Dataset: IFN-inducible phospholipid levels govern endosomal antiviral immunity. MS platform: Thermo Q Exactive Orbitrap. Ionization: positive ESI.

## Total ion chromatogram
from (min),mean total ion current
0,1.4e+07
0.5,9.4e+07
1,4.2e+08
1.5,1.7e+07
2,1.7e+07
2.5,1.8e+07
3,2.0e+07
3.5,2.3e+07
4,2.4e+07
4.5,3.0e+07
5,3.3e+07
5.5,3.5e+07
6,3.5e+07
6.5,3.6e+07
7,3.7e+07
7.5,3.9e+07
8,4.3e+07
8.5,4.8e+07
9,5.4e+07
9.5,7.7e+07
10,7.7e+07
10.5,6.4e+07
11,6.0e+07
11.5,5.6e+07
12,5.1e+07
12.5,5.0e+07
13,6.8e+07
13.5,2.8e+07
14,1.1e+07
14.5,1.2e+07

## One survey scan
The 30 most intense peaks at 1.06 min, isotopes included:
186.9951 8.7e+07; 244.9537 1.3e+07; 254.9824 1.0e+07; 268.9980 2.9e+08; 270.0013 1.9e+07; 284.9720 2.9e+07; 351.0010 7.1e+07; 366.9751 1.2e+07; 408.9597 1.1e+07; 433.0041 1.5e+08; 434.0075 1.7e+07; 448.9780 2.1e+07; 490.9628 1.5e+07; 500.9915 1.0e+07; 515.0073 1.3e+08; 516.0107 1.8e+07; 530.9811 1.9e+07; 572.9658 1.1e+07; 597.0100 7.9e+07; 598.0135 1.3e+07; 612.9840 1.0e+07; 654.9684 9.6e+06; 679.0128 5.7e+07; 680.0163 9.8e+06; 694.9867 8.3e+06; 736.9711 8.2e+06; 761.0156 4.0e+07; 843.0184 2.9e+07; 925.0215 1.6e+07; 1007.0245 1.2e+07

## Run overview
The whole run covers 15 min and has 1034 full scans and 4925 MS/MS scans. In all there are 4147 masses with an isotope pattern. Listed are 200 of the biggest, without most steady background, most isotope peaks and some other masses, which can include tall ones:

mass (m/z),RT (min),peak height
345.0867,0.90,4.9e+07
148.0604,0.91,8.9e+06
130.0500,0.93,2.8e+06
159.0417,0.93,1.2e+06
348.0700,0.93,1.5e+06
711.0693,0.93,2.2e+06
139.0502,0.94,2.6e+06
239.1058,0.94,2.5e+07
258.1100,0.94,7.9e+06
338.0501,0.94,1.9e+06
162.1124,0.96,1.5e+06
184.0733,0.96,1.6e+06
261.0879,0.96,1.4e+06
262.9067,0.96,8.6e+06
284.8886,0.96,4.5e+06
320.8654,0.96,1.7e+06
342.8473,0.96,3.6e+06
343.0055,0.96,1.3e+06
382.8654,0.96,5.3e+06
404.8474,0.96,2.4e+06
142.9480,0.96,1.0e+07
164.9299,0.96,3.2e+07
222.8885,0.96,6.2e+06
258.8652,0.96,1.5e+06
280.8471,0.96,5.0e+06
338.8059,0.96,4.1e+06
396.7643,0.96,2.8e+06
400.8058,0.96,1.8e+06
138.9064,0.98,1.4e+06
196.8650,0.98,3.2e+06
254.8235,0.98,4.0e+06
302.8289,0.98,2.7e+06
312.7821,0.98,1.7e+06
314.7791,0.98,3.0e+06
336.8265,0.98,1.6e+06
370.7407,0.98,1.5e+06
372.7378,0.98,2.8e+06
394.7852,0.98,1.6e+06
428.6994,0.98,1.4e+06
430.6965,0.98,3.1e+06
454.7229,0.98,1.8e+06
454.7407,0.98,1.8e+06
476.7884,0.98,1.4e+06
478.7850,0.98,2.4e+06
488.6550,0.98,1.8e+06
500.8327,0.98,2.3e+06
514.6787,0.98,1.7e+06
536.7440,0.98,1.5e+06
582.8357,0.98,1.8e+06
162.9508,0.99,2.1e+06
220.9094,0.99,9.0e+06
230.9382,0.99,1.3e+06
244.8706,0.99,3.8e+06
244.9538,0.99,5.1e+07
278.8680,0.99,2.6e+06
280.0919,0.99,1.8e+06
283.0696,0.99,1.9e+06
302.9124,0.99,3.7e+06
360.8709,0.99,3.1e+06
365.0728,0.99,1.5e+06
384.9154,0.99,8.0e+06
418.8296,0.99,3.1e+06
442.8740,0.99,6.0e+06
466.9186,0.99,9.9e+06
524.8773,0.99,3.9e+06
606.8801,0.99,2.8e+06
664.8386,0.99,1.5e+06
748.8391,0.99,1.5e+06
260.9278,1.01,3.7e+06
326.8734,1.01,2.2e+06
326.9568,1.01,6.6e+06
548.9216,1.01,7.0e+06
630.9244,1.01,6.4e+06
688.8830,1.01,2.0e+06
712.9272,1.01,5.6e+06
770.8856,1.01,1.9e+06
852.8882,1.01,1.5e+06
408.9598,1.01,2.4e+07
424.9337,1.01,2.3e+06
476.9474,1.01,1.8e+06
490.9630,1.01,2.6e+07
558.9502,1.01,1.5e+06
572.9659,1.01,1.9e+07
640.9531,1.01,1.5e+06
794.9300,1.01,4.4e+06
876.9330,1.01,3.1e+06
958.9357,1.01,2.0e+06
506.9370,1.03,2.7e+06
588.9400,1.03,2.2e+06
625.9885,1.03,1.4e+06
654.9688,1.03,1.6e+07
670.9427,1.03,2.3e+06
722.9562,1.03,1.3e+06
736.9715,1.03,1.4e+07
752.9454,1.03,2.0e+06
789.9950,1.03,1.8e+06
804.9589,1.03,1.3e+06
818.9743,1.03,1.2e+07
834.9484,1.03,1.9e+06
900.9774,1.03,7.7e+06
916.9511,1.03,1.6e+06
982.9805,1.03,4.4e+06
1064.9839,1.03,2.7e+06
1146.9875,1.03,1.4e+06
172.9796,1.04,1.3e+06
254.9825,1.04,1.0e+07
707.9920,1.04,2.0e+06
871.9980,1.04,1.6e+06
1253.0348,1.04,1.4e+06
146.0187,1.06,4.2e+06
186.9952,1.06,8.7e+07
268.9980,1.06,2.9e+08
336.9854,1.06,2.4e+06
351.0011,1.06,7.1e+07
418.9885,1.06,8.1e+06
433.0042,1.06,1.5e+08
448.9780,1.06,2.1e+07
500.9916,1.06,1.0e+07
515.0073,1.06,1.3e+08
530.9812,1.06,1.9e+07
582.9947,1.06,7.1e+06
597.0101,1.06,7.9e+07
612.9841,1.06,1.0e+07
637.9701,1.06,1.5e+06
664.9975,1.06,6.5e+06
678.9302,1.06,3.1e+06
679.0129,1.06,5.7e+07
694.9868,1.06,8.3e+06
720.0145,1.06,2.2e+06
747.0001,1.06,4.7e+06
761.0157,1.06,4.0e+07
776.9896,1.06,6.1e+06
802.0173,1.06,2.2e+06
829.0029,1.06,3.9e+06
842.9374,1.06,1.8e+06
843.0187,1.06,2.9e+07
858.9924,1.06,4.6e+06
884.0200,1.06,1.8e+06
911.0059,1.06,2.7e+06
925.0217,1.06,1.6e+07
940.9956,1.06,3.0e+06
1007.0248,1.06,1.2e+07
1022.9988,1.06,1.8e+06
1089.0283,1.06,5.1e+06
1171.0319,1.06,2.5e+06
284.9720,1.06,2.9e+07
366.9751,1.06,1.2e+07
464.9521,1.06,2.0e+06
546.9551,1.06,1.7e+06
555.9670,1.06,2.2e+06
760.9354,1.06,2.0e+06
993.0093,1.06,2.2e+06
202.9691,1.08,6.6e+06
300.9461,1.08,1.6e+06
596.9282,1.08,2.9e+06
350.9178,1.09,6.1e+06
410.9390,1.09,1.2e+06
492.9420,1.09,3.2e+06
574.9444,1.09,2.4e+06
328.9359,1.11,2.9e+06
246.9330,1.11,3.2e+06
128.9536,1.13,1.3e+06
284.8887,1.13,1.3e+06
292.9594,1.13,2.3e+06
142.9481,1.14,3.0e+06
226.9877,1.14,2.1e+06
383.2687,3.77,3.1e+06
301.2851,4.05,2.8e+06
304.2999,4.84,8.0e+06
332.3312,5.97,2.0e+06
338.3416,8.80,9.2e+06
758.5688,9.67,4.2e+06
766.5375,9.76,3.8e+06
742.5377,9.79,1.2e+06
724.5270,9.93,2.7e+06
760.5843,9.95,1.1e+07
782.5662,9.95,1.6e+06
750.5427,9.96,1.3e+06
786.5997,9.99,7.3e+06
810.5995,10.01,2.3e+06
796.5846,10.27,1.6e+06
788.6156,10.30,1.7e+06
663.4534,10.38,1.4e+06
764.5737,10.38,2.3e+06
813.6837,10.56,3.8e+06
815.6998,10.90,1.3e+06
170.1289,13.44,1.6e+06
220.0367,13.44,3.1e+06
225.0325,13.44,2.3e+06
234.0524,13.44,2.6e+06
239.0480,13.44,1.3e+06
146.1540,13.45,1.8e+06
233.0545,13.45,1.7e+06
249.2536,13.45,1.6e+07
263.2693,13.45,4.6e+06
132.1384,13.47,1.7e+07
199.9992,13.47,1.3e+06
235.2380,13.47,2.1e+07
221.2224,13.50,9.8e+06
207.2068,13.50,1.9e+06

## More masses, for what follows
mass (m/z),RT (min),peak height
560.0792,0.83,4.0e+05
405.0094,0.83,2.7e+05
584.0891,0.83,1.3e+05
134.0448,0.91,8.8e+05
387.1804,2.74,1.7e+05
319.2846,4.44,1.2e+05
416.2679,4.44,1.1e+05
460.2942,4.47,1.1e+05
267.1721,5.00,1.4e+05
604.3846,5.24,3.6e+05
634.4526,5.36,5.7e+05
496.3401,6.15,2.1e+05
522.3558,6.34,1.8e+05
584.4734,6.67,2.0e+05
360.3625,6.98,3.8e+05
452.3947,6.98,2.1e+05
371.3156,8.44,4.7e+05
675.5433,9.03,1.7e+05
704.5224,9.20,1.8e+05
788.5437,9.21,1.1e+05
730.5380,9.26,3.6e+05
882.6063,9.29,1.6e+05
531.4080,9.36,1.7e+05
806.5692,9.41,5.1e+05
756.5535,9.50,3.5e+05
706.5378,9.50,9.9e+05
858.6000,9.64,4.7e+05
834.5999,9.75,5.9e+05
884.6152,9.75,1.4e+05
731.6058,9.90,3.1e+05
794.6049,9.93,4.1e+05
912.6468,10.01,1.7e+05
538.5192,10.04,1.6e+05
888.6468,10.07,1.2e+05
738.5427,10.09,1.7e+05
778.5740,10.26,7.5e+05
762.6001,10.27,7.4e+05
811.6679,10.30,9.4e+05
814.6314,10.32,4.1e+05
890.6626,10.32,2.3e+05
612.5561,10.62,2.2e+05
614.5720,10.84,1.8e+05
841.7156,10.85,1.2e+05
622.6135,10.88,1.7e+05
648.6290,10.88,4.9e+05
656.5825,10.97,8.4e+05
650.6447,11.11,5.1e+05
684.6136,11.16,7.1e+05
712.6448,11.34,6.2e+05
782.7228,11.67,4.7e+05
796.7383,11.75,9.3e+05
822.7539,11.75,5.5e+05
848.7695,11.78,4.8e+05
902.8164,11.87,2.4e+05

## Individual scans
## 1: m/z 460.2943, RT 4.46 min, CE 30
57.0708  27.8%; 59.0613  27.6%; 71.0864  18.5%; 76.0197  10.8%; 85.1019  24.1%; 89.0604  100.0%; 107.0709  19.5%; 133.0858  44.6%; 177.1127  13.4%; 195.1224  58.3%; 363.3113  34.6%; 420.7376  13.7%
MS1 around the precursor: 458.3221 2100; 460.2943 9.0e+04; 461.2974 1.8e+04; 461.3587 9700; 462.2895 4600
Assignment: [M+NH4]+ of C20H42O8S; a weak lead is CCCCCCCCCCCCOCCOCCOCCOCCOS(=O)(=O)O or something close to it. Confidence 0.67. Likely class: Organic sulfuric acids and derivatives.
Annotated peaks: 363.3113 = C20H43O5+ (H3NO3S lost); 177.1127 = C8H17O4+; 133.0858 = C6H13O3+; 107.0709 = C4H11O3+; 89.0604 = C4H9O2+; 85.1019 = C6H13+; 71.0864 = C5H11+; 57.0708 = C4H9+

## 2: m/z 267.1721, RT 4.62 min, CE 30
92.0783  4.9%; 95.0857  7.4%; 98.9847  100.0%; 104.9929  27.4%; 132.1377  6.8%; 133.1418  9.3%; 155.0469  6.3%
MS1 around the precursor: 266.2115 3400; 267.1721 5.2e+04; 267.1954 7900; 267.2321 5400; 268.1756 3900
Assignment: Tentatively Tributyl phosphate, CCCCOP(=O)(OCCCC)OCCCC (C12H27O4P, [M+H]+). Confidence 0.65. Likely class: Organic phosphoric acids and derivatives.
Ranked candidates for C12H27O4P [M+H]+: Tributyl phosphate, CCCCOP(=O)(OCCCC)OCCCC 0.65; Triisobutyl phosphate, CC(C)COP(=O)(OCC(C)C)OCC(C)C 0.06; not listed 0.29
Annotated peaks: 155.0469 = C4H12O4P+; 98.9847 = H4O4P+; 95.0857 = C7H11+

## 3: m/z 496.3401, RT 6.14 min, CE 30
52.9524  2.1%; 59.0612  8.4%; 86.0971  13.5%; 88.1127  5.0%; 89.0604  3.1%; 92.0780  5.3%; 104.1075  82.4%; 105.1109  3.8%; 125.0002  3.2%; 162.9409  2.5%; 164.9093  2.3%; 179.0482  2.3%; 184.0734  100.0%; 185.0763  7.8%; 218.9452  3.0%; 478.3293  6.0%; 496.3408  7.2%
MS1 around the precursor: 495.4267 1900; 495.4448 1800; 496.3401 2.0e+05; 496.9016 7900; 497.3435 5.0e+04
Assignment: LPC 16:0, C24H50NO7P, [M+H]+; lysophosphatidylcholine by its class-specific fragments.
Annotated peaks: 496.3408 = C24H51NO7P+ precursor; 184.0734 = C5H15NO4P+; 104.1075 = C5H14NO+; 88.1127 = C5H14N+; 86.0971 = C5H12N+

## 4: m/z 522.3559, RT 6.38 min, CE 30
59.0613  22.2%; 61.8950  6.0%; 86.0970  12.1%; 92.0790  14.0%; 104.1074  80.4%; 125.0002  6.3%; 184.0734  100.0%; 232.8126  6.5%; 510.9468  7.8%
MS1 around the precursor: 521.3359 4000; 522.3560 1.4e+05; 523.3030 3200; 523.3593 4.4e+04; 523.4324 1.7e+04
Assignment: Fragments are those of a lysophosphatidylcholine. Mass fits LPC 18:1, C26H52NO7P, as [M+H]+.
Annotated peaks: 184.0734 = C5H15NO4P+; 125.0002 = C2H6O4P+; 104.1074 = C5H14NO+; 86.0970 = C5H12N+

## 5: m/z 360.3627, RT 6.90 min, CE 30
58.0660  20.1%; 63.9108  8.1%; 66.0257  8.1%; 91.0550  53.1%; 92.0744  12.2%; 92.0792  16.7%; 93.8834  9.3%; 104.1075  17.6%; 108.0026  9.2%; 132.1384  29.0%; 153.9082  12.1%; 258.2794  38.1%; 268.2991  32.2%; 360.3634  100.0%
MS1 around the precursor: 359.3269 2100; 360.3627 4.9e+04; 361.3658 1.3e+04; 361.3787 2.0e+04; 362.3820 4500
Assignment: [M]+ of C25H46N; probably Cetalkonium, CCCCCCCCCCCCCCCC[N+](C)(C)Cc1ccccc1 or a near isomer.

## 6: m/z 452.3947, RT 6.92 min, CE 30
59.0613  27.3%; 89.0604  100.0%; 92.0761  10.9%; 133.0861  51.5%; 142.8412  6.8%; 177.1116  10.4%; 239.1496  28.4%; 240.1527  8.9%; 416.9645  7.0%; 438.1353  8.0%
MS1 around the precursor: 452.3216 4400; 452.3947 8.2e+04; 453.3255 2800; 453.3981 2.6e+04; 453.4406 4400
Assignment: [M+NH4]+ of C24H50O6; probably CCCCCCCCCCCCCCOCCOCCOCCOCCOCCO or a near isomer. Confidence 0.72.
Annotated peaks: 239.1496 = C10H23O6+

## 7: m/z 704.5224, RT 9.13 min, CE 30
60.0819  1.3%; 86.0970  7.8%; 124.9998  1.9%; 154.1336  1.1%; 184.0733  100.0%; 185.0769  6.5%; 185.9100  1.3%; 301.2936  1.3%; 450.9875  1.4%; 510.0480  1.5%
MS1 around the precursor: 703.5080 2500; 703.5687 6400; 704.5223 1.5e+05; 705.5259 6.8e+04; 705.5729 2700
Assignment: Lipid: PC 30:1 (C38H74NO8P, [M+H]+).
Annotated peaks: 184.0733 = C5H15NO4P+; 86.0970 = C5H12N+

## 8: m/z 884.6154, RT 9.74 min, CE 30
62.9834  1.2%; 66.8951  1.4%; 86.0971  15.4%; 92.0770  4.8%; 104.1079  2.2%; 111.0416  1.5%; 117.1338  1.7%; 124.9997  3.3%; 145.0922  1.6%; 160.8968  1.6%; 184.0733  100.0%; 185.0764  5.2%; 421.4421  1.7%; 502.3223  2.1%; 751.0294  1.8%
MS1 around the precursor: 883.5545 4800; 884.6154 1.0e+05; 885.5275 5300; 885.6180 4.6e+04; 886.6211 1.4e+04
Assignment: phosphatidylcholine; PC 44:9; C52H86NO8P; [M+H]+.
Annotated peaks: 184.0733 = C5H15NO4P+; 86.0971 = C5H12N+

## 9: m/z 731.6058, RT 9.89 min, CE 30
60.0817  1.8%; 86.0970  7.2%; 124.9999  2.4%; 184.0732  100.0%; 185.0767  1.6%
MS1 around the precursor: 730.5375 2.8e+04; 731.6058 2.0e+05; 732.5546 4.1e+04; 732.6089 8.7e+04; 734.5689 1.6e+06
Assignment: [M+H]+ of SM 36:1;O2, C41H83N2O6P (rule-based lipid annotation).
Annotated peaks: 184.0732 = C5H15NO4P+; 86.0970 = C5H12N+

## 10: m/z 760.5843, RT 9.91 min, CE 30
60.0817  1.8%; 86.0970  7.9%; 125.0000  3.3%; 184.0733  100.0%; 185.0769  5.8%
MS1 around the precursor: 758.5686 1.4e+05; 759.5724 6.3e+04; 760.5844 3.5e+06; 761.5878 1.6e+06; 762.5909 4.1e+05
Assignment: PC 34:1, C42H82NO8P, [M+H]+; phosphatidylcholine by its class-specific fragments.
Annotated peaks: 184.0733 = C5H15NO4P+; 86.0970 = C5H12N+

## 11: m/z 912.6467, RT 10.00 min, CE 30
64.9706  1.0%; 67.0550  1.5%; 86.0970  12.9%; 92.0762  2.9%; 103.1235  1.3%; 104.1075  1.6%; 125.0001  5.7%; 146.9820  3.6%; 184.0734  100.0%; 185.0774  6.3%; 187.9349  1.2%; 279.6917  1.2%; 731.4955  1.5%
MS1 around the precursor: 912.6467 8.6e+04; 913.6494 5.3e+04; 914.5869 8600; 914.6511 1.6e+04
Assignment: Likely the lipid PC 46:9 (C54H90NO8P, [M+H]+). Confidence 0.86.
Annotated peaks: 184.0734 = C5H15NO4P+; 125.0001 = C2H6O4P+; 86.0970 = C5H12N+

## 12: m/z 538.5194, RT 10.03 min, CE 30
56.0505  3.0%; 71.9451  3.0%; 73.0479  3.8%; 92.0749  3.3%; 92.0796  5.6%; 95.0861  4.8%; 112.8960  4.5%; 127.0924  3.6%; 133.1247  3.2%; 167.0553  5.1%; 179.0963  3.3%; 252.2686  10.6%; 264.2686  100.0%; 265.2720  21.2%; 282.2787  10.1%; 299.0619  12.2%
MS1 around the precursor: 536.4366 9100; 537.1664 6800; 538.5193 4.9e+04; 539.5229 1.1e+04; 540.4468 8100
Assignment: [M+H]+ of Cer 18:1;O2/16:0, C34H67NO3 (rule-based lipid annotation).
Annotated peaks: 252.2686 = C17H34N+; 95.0861 = C7H11+

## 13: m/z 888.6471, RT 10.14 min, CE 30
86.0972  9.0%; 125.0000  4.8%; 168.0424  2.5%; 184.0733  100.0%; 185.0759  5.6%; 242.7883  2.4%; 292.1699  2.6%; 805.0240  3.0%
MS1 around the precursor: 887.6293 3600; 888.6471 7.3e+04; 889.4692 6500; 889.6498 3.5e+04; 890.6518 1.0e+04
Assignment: [M+H]+ of PC 44:7, C52H90NO8P (rule-based lipid annotation).
Annotated peaks: 184.0733 = C5H15NO4P+; 125.0000 = C2H6O4P+; 86.0972 = C5H12N+

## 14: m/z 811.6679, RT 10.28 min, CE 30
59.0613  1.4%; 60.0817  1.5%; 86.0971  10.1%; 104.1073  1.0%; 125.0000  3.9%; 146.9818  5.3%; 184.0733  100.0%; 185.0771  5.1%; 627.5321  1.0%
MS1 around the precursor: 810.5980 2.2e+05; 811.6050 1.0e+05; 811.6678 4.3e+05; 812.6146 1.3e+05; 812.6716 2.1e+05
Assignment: Likely the lipid SM 42:3;O2 (C47H91N2O6P, [M+H]+). Confidence 0.76.
Annotated peaks: 184.0733 = C5H15NO4P+; 86.0971 = C5H12N+

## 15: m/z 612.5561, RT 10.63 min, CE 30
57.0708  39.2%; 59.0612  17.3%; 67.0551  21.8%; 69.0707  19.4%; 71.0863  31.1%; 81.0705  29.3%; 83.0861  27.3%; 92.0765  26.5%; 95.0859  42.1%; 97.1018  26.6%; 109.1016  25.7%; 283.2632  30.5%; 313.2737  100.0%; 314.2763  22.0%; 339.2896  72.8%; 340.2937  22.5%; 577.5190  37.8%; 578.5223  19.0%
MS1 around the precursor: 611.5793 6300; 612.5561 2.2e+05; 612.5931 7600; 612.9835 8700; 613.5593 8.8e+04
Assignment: Fragments are those of a diacylglycerol. Mass fits DG 16:0_18:1, C37H70O5, as [M+NH4]+.
Annotated peaks: 109.1016 = C8H13+; 97.1018 = C7H13+; 95.0859 = C7H11+; 83.0861 = C6H11+; 81.0705 = C6H9+; 71.0863 = C5H11+; 69.0707 = C5H9+; 67.0551 = C5H7+; 57.0708 = C4H9+

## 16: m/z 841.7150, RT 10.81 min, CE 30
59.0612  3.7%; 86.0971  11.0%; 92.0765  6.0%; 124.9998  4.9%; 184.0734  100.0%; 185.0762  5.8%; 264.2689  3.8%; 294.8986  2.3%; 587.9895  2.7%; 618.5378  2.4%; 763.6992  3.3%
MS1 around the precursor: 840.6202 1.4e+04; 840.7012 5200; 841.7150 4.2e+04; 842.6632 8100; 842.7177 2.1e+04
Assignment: Fragments are those of a sphingomyelin. Mass fits SM 44:2;O2, C49H97N2O6P, as [M+H]+.
Annotated peaks: 184.0734 = C5H15NO4P+; 124.9998 = C2H6O4P+; 86.0971 = C5H12N+

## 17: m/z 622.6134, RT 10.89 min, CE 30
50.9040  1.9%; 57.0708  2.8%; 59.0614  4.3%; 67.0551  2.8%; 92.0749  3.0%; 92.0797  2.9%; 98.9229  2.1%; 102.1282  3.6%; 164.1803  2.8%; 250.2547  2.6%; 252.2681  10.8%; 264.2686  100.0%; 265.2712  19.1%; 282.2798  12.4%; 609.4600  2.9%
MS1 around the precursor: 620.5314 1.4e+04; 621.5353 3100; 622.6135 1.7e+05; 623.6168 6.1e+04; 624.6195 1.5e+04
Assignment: ceramide; Cer 18:1;O2/22:0; C40H79NO3; [M+H]+. Double-bond positions are not determined.
Annotated peaks: 282.2798 = C18H36NO+

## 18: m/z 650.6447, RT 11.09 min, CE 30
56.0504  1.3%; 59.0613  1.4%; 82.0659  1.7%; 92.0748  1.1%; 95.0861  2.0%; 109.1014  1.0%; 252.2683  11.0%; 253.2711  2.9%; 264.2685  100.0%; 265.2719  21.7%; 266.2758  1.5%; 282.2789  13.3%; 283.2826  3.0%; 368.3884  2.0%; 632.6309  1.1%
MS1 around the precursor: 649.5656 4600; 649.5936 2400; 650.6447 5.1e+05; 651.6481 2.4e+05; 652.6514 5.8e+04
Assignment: [M+H]+ of Cer 18:1;O2/24:0, C42H83NO3 (rule-based lipid annotation).

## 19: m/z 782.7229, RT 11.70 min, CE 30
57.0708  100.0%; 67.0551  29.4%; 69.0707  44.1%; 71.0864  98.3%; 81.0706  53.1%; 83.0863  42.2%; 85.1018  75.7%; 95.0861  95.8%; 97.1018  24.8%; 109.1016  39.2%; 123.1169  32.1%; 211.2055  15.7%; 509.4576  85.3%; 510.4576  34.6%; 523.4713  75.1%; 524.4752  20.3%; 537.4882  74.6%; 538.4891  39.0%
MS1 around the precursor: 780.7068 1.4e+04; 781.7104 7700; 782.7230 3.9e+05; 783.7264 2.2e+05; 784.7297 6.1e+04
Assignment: [M+NH4]+ of TG 45:0, C48H92O6 (rule-based lipid annotation). Only the total of carbons and double bonds is known.
Annotated peaks: 509.4576 = C32H61O4+; 211.2055 = C14H27O+; 123.1169 = C9H15+; 109.1016 = C8H13+; 97.1018 = C7H13+; 95.0861 = C7H11+; 85.1018 = C6H13+; 83.0863 = C6H11+; 81.0706 = C6H9+; 71.0864 = C5H11+; 69.0707 = C5H9+; 67.0551 = C5H7+; 57.0708 = C4H9+

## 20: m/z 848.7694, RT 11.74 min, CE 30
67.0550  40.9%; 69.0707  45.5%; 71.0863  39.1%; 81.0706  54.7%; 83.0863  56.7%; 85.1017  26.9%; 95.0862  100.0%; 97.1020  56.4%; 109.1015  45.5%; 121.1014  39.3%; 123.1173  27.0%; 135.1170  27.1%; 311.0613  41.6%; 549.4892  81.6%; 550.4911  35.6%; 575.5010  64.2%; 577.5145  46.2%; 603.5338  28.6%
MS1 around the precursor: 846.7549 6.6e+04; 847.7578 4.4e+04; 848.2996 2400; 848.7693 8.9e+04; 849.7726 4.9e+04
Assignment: Lipid: TG 50:2 (C53H98O6, [M+NH4]+).
Annotated peaks: 549.4892 = C35H65O4+; 135.1170 = C10H15+; 123.1173 = C9H15+; 121.1014 = C9H13+; 109.1015 = C8H13+; 97.1020 = C7H13+; 95.0862 = C7H11+; 85.1017 = C6H13+; 83.0863 = C6H11+; 81.0706 = C6H9+; 71.0863 = C5H11+; 69.0707 = C5H9+; 67.0550 = C5H7+

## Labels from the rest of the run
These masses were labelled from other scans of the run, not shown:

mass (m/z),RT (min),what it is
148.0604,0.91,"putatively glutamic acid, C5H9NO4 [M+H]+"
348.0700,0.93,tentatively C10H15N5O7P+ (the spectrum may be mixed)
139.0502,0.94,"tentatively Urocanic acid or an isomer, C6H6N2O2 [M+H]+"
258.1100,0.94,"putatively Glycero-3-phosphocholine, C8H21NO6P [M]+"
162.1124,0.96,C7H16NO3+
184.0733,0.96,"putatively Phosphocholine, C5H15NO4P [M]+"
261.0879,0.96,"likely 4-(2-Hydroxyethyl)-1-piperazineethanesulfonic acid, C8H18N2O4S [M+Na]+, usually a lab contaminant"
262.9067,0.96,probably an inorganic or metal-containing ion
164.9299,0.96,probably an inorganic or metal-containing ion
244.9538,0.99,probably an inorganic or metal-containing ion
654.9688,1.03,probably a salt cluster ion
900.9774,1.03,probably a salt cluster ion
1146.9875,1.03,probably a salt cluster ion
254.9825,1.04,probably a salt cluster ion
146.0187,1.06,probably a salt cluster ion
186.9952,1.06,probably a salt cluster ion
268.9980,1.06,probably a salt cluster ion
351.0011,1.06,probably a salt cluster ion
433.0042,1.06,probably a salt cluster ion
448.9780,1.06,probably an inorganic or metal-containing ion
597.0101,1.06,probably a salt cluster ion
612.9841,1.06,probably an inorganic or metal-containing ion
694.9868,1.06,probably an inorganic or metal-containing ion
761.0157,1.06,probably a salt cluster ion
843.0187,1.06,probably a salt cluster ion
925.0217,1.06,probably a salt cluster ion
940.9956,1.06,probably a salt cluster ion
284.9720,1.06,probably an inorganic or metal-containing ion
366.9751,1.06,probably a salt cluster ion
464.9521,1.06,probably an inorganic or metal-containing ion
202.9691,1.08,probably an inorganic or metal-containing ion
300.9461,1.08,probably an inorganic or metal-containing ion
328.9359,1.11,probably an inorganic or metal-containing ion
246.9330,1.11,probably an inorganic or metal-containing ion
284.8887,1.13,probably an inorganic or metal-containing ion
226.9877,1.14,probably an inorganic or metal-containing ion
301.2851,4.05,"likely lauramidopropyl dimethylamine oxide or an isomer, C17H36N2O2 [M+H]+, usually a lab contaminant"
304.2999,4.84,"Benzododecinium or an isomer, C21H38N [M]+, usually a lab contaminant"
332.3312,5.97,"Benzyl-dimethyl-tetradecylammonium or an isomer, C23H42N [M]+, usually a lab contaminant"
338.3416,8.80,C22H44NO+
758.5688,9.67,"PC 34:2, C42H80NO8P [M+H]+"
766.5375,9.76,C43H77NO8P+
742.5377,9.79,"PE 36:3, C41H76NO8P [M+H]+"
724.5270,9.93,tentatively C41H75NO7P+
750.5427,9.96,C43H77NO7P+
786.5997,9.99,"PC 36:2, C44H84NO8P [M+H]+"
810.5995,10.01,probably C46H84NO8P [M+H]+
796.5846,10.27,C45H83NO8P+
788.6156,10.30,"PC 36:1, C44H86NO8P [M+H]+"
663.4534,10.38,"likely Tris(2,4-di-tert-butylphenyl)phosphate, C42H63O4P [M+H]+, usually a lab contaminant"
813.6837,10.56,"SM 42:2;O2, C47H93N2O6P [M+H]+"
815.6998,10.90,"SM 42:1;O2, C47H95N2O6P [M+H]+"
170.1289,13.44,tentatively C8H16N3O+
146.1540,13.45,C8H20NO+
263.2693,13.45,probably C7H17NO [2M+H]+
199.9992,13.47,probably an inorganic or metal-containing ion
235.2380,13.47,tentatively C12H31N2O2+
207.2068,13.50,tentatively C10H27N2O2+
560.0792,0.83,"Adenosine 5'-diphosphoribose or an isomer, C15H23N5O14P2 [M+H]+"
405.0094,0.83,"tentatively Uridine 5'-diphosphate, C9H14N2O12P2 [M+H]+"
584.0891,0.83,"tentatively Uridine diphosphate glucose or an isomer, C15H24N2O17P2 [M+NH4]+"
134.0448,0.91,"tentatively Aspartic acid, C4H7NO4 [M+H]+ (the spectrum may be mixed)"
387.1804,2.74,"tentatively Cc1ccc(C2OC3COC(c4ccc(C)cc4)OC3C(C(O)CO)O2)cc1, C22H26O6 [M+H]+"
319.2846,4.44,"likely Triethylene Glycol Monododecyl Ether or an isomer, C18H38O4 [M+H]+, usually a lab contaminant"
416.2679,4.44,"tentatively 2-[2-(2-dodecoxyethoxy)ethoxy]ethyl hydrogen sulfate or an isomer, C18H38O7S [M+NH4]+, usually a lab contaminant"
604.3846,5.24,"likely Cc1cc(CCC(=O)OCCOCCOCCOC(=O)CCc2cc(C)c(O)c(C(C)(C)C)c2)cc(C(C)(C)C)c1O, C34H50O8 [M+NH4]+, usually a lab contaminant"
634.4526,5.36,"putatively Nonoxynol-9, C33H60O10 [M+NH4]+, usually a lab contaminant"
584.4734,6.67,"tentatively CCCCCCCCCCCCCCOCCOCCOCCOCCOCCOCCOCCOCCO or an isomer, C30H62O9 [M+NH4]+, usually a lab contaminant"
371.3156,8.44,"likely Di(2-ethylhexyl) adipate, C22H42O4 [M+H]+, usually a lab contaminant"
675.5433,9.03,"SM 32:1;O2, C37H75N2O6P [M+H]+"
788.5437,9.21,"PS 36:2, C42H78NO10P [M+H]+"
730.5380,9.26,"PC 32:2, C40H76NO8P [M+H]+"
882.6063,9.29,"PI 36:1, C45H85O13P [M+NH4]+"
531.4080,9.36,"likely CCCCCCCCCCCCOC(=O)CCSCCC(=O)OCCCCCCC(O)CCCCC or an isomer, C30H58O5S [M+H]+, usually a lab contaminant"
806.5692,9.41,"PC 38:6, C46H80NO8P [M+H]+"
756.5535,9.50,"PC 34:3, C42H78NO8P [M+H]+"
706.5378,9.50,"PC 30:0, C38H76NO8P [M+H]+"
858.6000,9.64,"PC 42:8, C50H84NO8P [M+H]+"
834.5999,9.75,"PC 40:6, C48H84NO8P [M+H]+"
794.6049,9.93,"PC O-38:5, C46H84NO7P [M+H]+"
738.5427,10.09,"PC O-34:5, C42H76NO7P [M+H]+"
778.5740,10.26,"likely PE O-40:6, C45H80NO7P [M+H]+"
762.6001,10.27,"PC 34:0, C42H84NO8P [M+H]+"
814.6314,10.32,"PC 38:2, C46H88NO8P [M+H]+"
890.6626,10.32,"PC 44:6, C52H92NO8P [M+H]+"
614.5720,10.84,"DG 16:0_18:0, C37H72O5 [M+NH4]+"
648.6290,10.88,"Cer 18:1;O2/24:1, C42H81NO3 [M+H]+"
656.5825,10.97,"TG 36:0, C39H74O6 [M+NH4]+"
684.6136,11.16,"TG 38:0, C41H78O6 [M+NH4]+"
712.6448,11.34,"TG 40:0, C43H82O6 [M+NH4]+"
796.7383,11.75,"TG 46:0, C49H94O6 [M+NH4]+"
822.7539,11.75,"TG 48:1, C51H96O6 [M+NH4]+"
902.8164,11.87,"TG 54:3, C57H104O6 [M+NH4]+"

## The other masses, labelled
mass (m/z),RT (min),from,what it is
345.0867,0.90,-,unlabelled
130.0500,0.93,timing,probably [M+H-H2O]+ of the molecule that gives 148.0604 (putatively glutamic acid)
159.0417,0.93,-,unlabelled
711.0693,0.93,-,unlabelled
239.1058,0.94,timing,"probably [M+H]+ of the molecule that gives 261.0879 (C8H18N2O4S), usually a lab contaminant"
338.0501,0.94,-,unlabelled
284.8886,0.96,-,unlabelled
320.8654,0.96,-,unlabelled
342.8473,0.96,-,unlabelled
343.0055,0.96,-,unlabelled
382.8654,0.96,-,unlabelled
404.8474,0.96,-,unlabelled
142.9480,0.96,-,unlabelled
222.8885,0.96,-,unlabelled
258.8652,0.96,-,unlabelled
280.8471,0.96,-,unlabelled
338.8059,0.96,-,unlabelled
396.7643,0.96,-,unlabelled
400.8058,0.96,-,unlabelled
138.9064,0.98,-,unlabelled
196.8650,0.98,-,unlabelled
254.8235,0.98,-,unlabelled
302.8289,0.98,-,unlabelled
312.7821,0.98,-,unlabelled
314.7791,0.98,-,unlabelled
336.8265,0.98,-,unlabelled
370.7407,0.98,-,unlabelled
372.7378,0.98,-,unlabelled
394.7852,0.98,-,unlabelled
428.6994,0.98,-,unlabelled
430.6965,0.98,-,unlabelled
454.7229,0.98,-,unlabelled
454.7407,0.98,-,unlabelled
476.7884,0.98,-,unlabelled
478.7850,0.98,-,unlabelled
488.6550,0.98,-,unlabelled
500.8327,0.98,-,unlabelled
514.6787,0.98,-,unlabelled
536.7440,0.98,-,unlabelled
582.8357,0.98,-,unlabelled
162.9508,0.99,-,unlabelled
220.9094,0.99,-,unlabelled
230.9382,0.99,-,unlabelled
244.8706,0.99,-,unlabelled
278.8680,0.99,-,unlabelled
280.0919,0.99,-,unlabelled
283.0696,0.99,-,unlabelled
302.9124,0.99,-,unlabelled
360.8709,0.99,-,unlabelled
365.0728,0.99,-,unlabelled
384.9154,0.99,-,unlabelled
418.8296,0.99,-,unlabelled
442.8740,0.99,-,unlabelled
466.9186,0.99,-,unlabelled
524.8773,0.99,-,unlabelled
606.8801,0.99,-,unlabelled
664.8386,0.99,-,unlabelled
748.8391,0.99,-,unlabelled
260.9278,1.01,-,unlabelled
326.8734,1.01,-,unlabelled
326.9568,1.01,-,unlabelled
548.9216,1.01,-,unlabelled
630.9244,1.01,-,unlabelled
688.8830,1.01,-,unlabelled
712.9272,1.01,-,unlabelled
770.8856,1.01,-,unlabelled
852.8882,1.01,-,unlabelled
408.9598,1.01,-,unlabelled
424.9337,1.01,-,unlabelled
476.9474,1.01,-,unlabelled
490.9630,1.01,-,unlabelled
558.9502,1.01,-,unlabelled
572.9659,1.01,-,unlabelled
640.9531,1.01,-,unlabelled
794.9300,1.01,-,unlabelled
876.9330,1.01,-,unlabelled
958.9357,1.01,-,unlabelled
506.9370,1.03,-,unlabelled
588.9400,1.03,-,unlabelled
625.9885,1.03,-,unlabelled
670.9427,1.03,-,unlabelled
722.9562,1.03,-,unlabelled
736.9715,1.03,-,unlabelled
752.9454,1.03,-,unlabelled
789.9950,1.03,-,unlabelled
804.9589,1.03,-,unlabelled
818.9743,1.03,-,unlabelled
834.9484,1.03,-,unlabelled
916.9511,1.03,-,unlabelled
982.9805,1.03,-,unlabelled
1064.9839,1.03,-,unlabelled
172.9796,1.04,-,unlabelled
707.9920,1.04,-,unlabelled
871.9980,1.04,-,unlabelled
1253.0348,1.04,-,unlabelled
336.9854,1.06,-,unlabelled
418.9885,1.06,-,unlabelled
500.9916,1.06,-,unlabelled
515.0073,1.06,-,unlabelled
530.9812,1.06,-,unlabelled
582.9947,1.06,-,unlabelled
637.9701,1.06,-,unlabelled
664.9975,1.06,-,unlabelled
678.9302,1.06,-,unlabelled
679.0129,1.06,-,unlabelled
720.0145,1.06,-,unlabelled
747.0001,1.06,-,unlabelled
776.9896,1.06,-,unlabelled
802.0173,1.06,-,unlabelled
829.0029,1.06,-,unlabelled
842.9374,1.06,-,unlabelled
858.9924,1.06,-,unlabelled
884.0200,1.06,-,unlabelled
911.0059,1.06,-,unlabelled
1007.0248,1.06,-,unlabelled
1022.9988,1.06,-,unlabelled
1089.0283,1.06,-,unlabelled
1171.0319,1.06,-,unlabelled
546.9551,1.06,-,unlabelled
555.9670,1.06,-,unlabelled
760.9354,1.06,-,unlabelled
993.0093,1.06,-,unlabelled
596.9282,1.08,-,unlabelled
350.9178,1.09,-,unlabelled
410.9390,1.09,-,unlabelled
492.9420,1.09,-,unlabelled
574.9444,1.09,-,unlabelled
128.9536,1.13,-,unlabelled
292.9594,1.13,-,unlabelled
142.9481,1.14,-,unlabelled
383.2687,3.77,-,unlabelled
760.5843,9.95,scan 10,"PC 34:1, C42H82NO8P [M+H]+"
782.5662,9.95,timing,probably [M+Na]+ of the molecule that gives 760.5843 (PC 34:1)
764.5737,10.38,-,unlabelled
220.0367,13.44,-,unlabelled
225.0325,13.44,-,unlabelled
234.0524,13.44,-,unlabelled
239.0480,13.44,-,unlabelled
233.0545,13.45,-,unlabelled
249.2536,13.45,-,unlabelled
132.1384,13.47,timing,probably [M+H]+ of the molecule that gives 263.2693 (C7H17NO)
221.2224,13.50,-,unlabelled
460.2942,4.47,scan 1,"tentatively CCCCCCCCCCCCOCCOCCOCCOCCOS(=O)(=O)O or an isomer, C20H42O8S [M+NH4]+, usually a lab contaminant"
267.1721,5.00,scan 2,"tentatively Tributyl phosphate, C12H27O4P [M+H]+, usually a lab contaminant"
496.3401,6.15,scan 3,"LPC 16:0, C24H50NO7P [M+H]+"
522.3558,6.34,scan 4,"LPC 18:1, C26H52NO7P [M+H]+"
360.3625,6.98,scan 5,"likely Cetalkonium or an isomer, C25H46N [M]+, usually a lab contaminant"
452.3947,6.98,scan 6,"likely CCCCCCCCCCCCCCOCCOCCOCCOCCOCCO or an isomer, C24H50O6 [M+NH4]+, usually a lab contaminant"
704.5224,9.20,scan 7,"PC 30:1, C38H74NO8P [M+H]+"
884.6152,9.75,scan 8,"PC 44:9, C52H86NO8P [M+H]+"
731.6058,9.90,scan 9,"SM 36:1;O2, C41H83N2O6P [M+H]+"
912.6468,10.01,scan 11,"likely PC 46:9, C54H90NO8P [M+H]+"
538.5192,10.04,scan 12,"Cer 18:1;O2/16:0, C34H67NO3 [M+H]+"
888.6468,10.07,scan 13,"PC 44:7, C52H90NO8P [M+H]+"
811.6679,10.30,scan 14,"likely SM 42:3;O2, C47H91N2O6P [M+H]+"
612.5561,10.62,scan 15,"DG 16:0_18:1, C37H70O5 [M+NH4]+"
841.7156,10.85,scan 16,"SM 44:2;O2, C49H97N2O6P [M+H]+"
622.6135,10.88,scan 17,"Cer 18:1;O2/22:0, C40H79NO3 [M+H]+"
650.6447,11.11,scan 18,"Cer 18:1;O2/24:0, C42H83NO3 [M+H]+"
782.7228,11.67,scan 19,"TG 45:0, C48H92O6 [M+NH4]+"
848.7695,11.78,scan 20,"TG 50:2, C53H98O6 [M+NH4]+"

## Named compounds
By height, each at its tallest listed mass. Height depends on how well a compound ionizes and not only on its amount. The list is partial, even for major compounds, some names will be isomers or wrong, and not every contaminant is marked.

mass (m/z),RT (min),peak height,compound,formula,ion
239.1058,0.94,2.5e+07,"likely 4-(2-Hydroxyethyl)-1-piperazineethanesulfonic acid, usually a lab contaminant",C8H18N2O4S,probably [M+H]+
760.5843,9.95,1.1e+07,PC 34:1,C42H82NO8P,[M+H]+
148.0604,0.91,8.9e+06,putatively glutamic acid,C5H9NO4,[M+H]+
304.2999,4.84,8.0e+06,"Benzododecinium or an isomer, usually a lab contaminant",C21H38N,[M]+
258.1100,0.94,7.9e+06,putatively Glycero-3-phosphocholine,C8H21NO6P,[M]+
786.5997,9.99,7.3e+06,PC 36:2,C44H84NO8P,[M+H]+
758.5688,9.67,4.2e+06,PC 34:2,C42H80NO8P,[M+H]+
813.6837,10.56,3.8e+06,SM 42:2;O2,C47H93N2O6P,[M+H]+
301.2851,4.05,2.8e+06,"likely lauramidopropyl dimethylamine oxide or an isomer, usually a lab contaminant",C17H36N2O2,[M+H]+
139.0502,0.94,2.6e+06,tentatively Urocanic acid or an isomer,C6H6N2O2,[M+H]+
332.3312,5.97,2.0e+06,"Benzyl-dimethyl-tetradecylammonium or an isomer, usually a lab contaminant",C23H42N,[M]+
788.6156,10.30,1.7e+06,PC 36:1,C44H86NO8P,[M+H]+
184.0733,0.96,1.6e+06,putatively Phosphocholine,C5H15NO4P,[M]+
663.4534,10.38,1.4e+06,"likely Tris(2,4-di-tert-butylphenyl)phosphate, usually a lab contaminant",C42H63O4P,[M+H]+
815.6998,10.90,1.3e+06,SM 42:1;O2,C47H95N2O6P,[M+H]+
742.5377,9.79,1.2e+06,PE 36:3,C41H76NO8P,[M+H]+
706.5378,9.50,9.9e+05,PC 30:0,C38H76NO8P,[M+H]+
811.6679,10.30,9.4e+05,likely SM 42:3;O2,C47H91N2O6P,[M+H]+
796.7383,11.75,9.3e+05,TG 46:0,C49H94O6,[M+NH4]+
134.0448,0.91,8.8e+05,tentatively Aspartic acid (the spectrum may be mixed),C4H7NO4,[M+H]+
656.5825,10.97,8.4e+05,TG 36:0,C39H74O6,[M+NH4]+
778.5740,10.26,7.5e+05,likely PE O-40:6,C45H80NO7P,[M+H]+
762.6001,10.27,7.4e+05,PC 34:0,C42H84NO8P,[M+H]+
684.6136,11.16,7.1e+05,TG 38:0,C41H78O6,[M+NH4]+
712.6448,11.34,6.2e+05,TG 40:0,C43H82O6,[M+NH4]+
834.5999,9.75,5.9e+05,PC 40:6,C48H84NO8P,[M+H]+
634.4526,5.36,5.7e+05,"putatively Nonoxynol-9, usually a lab contaminant",C33H60O10,[M+NH4]+
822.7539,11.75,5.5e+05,TG 48:1,C51H96O6,[M+NH4]+
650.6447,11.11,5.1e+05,Cer 18:1;O2/24:0,C42H83NO3,[M+H]+
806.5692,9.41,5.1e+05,PC 38:6,C46H80NO8P,[M+H]+
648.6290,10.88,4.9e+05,Cer 18:1;O2/24:1,C42H81NO3,[M+H]+
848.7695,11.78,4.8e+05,TG 50:2,C53H98O6,[M+NH4]+
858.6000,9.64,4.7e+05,PC 42:8,C50H84NO8P,[M+H]+
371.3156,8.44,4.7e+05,"likely Di(2-ethylhexyl) adipate, usually a lab contaminant",C22H42O4,[M+H]+
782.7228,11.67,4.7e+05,TG 45:0,C48H92O6,[M+NH4]+
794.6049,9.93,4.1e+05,PC O-38:5,C46H84NO7P,[M+H]+
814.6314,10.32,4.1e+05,PC 38:2,C46H88NO8P,[M+H]+
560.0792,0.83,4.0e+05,Adenosine 5'-diphosphoribose or an isomer,C15H23N5O14P2,[M+H]+
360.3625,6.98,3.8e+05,"likely Cetalkonium or an isomer, usually a lab contaminant",C25H46N,[M]+
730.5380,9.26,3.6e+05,PC 32:2,C40H76NO8P,[M+H]+
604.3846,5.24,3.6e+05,"likely Cc1cc(CCC(=O)OCCOCCOCCOC(=O)CCc2cc(C)c(O)c(C(C)(C)C)c2)cc(C(C)(C)C)c1O, usually a lab contaminant",C34H50O8,[M+NH4]+
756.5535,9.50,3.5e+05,PC 34:3,C42H78NO8P,[M+H]+
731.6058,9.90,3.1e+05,SM 36:1;O2,C41H83N2O6P,[M+H]+
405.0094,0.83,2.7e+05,tentatively Uridine 5'-diphosphate,C9H14N2O12P2,[M+H]+
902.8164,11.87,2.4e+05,TG 54:3,C57H104O6,[M+NH4]+
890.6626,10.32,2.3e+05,PC 44:6,C52H92NO8P,[M+H]+
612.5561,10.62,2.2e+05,DG 16:0_18:1,C37H70O5,[M+NH4]+
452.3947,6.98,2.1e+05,"likely CCCCCCCCCCCCCCOCCOCCOCCOCCOCCO or an isomer, usually a lab contaminant",C24H50O6,[M+NH4]+
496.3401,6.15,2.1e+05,LPC 16:0,C24H50NO7P,[M+H]+
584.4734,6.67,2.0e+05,"tentatively CCCCCCCCCCCCCCOCCOCCOCCOCCOCCOCCOCCOCCO or an isomer, usually a lab contaminant",C30H62O9,[M+NH4]+
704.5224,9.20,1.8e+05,PC 30:1,C38H74NO8P,[M+H]+
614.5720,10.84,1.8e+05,DG 16:0_18:0,C37H72O5,[M+NH4]+
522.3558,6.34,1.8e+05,LPC 18:1,C26H52NO7P,[M+H]+
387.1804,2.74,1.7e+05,tentatively Cc1ccc(C2OC3COC(c4ccc(C)cc4)OC3C(C(O)CO)O2)cc1,C22H26O6,[M+H]+
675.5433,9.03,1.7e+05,SM 32:1;O2,C37H75N2O6P,[M+H]+
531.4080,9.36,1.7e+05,"likely CCCCCCCCCCCCOC(=O)CCSCCC(=O)OCCCCCCC(O)CCCCC or an isomer, usually a lab contaminant",C30H58O5S,[M+H]+
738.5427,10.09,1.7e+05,PC O-34:5,C42H76NO7P,[M+H]+
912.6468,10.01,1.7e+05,likely PC 46:9,C54H90NO8P,[M+H]+
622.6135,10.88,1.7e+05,Cer 18:1;O2/22:0,C40H79NO3,[M+H]+
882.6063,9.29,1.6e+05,PI 36:1,C45H85O13P,[M+NH4]+
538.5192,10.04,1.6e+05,Cer 18:1;O2/16:0,C34H67NO3,[M+H]+
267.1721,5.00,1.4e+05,"tentatively Tributyl phosphate, usually a lab contaminant",C12H27O4P,[M+H]+
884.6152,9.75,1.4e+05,PC 44:9,C52H86NO8P,[M+H]+
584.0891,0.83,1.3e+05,tentatively Uridine diphosphate glucose or an isomer,C15H24N2O17P2,[M+NH4]+
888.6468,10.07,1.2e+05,PC 44:7,C52H90NO8P,[M+H]+
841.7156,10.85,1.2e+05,SM 44:2;O2,C49H97N2O6P,[M+H]+
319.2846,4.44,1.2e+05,"likely Triethylene Glycol Monododecyl Ether or an isomer, usually a lab contaminant",C18H38O4,[M+H]+
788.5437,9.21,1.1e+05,PS 36:2,C42H78NO10P,[M+H]+
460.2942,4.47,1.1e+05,"tentatively CCCCCCCCCCCCOCCOCCOCCOCCOS(=O)(=O)O or an isomer, usually a lab contaminant",C20H42O8S,[M+NH4]+
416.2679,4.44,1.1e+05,"tentatively 2-[2-(2-dodecoxyethoxy)ethoxy]ethyl hydrogen sulfate or an isomer, usually a lab contaminant",C18H38O7S,[M+NH4]+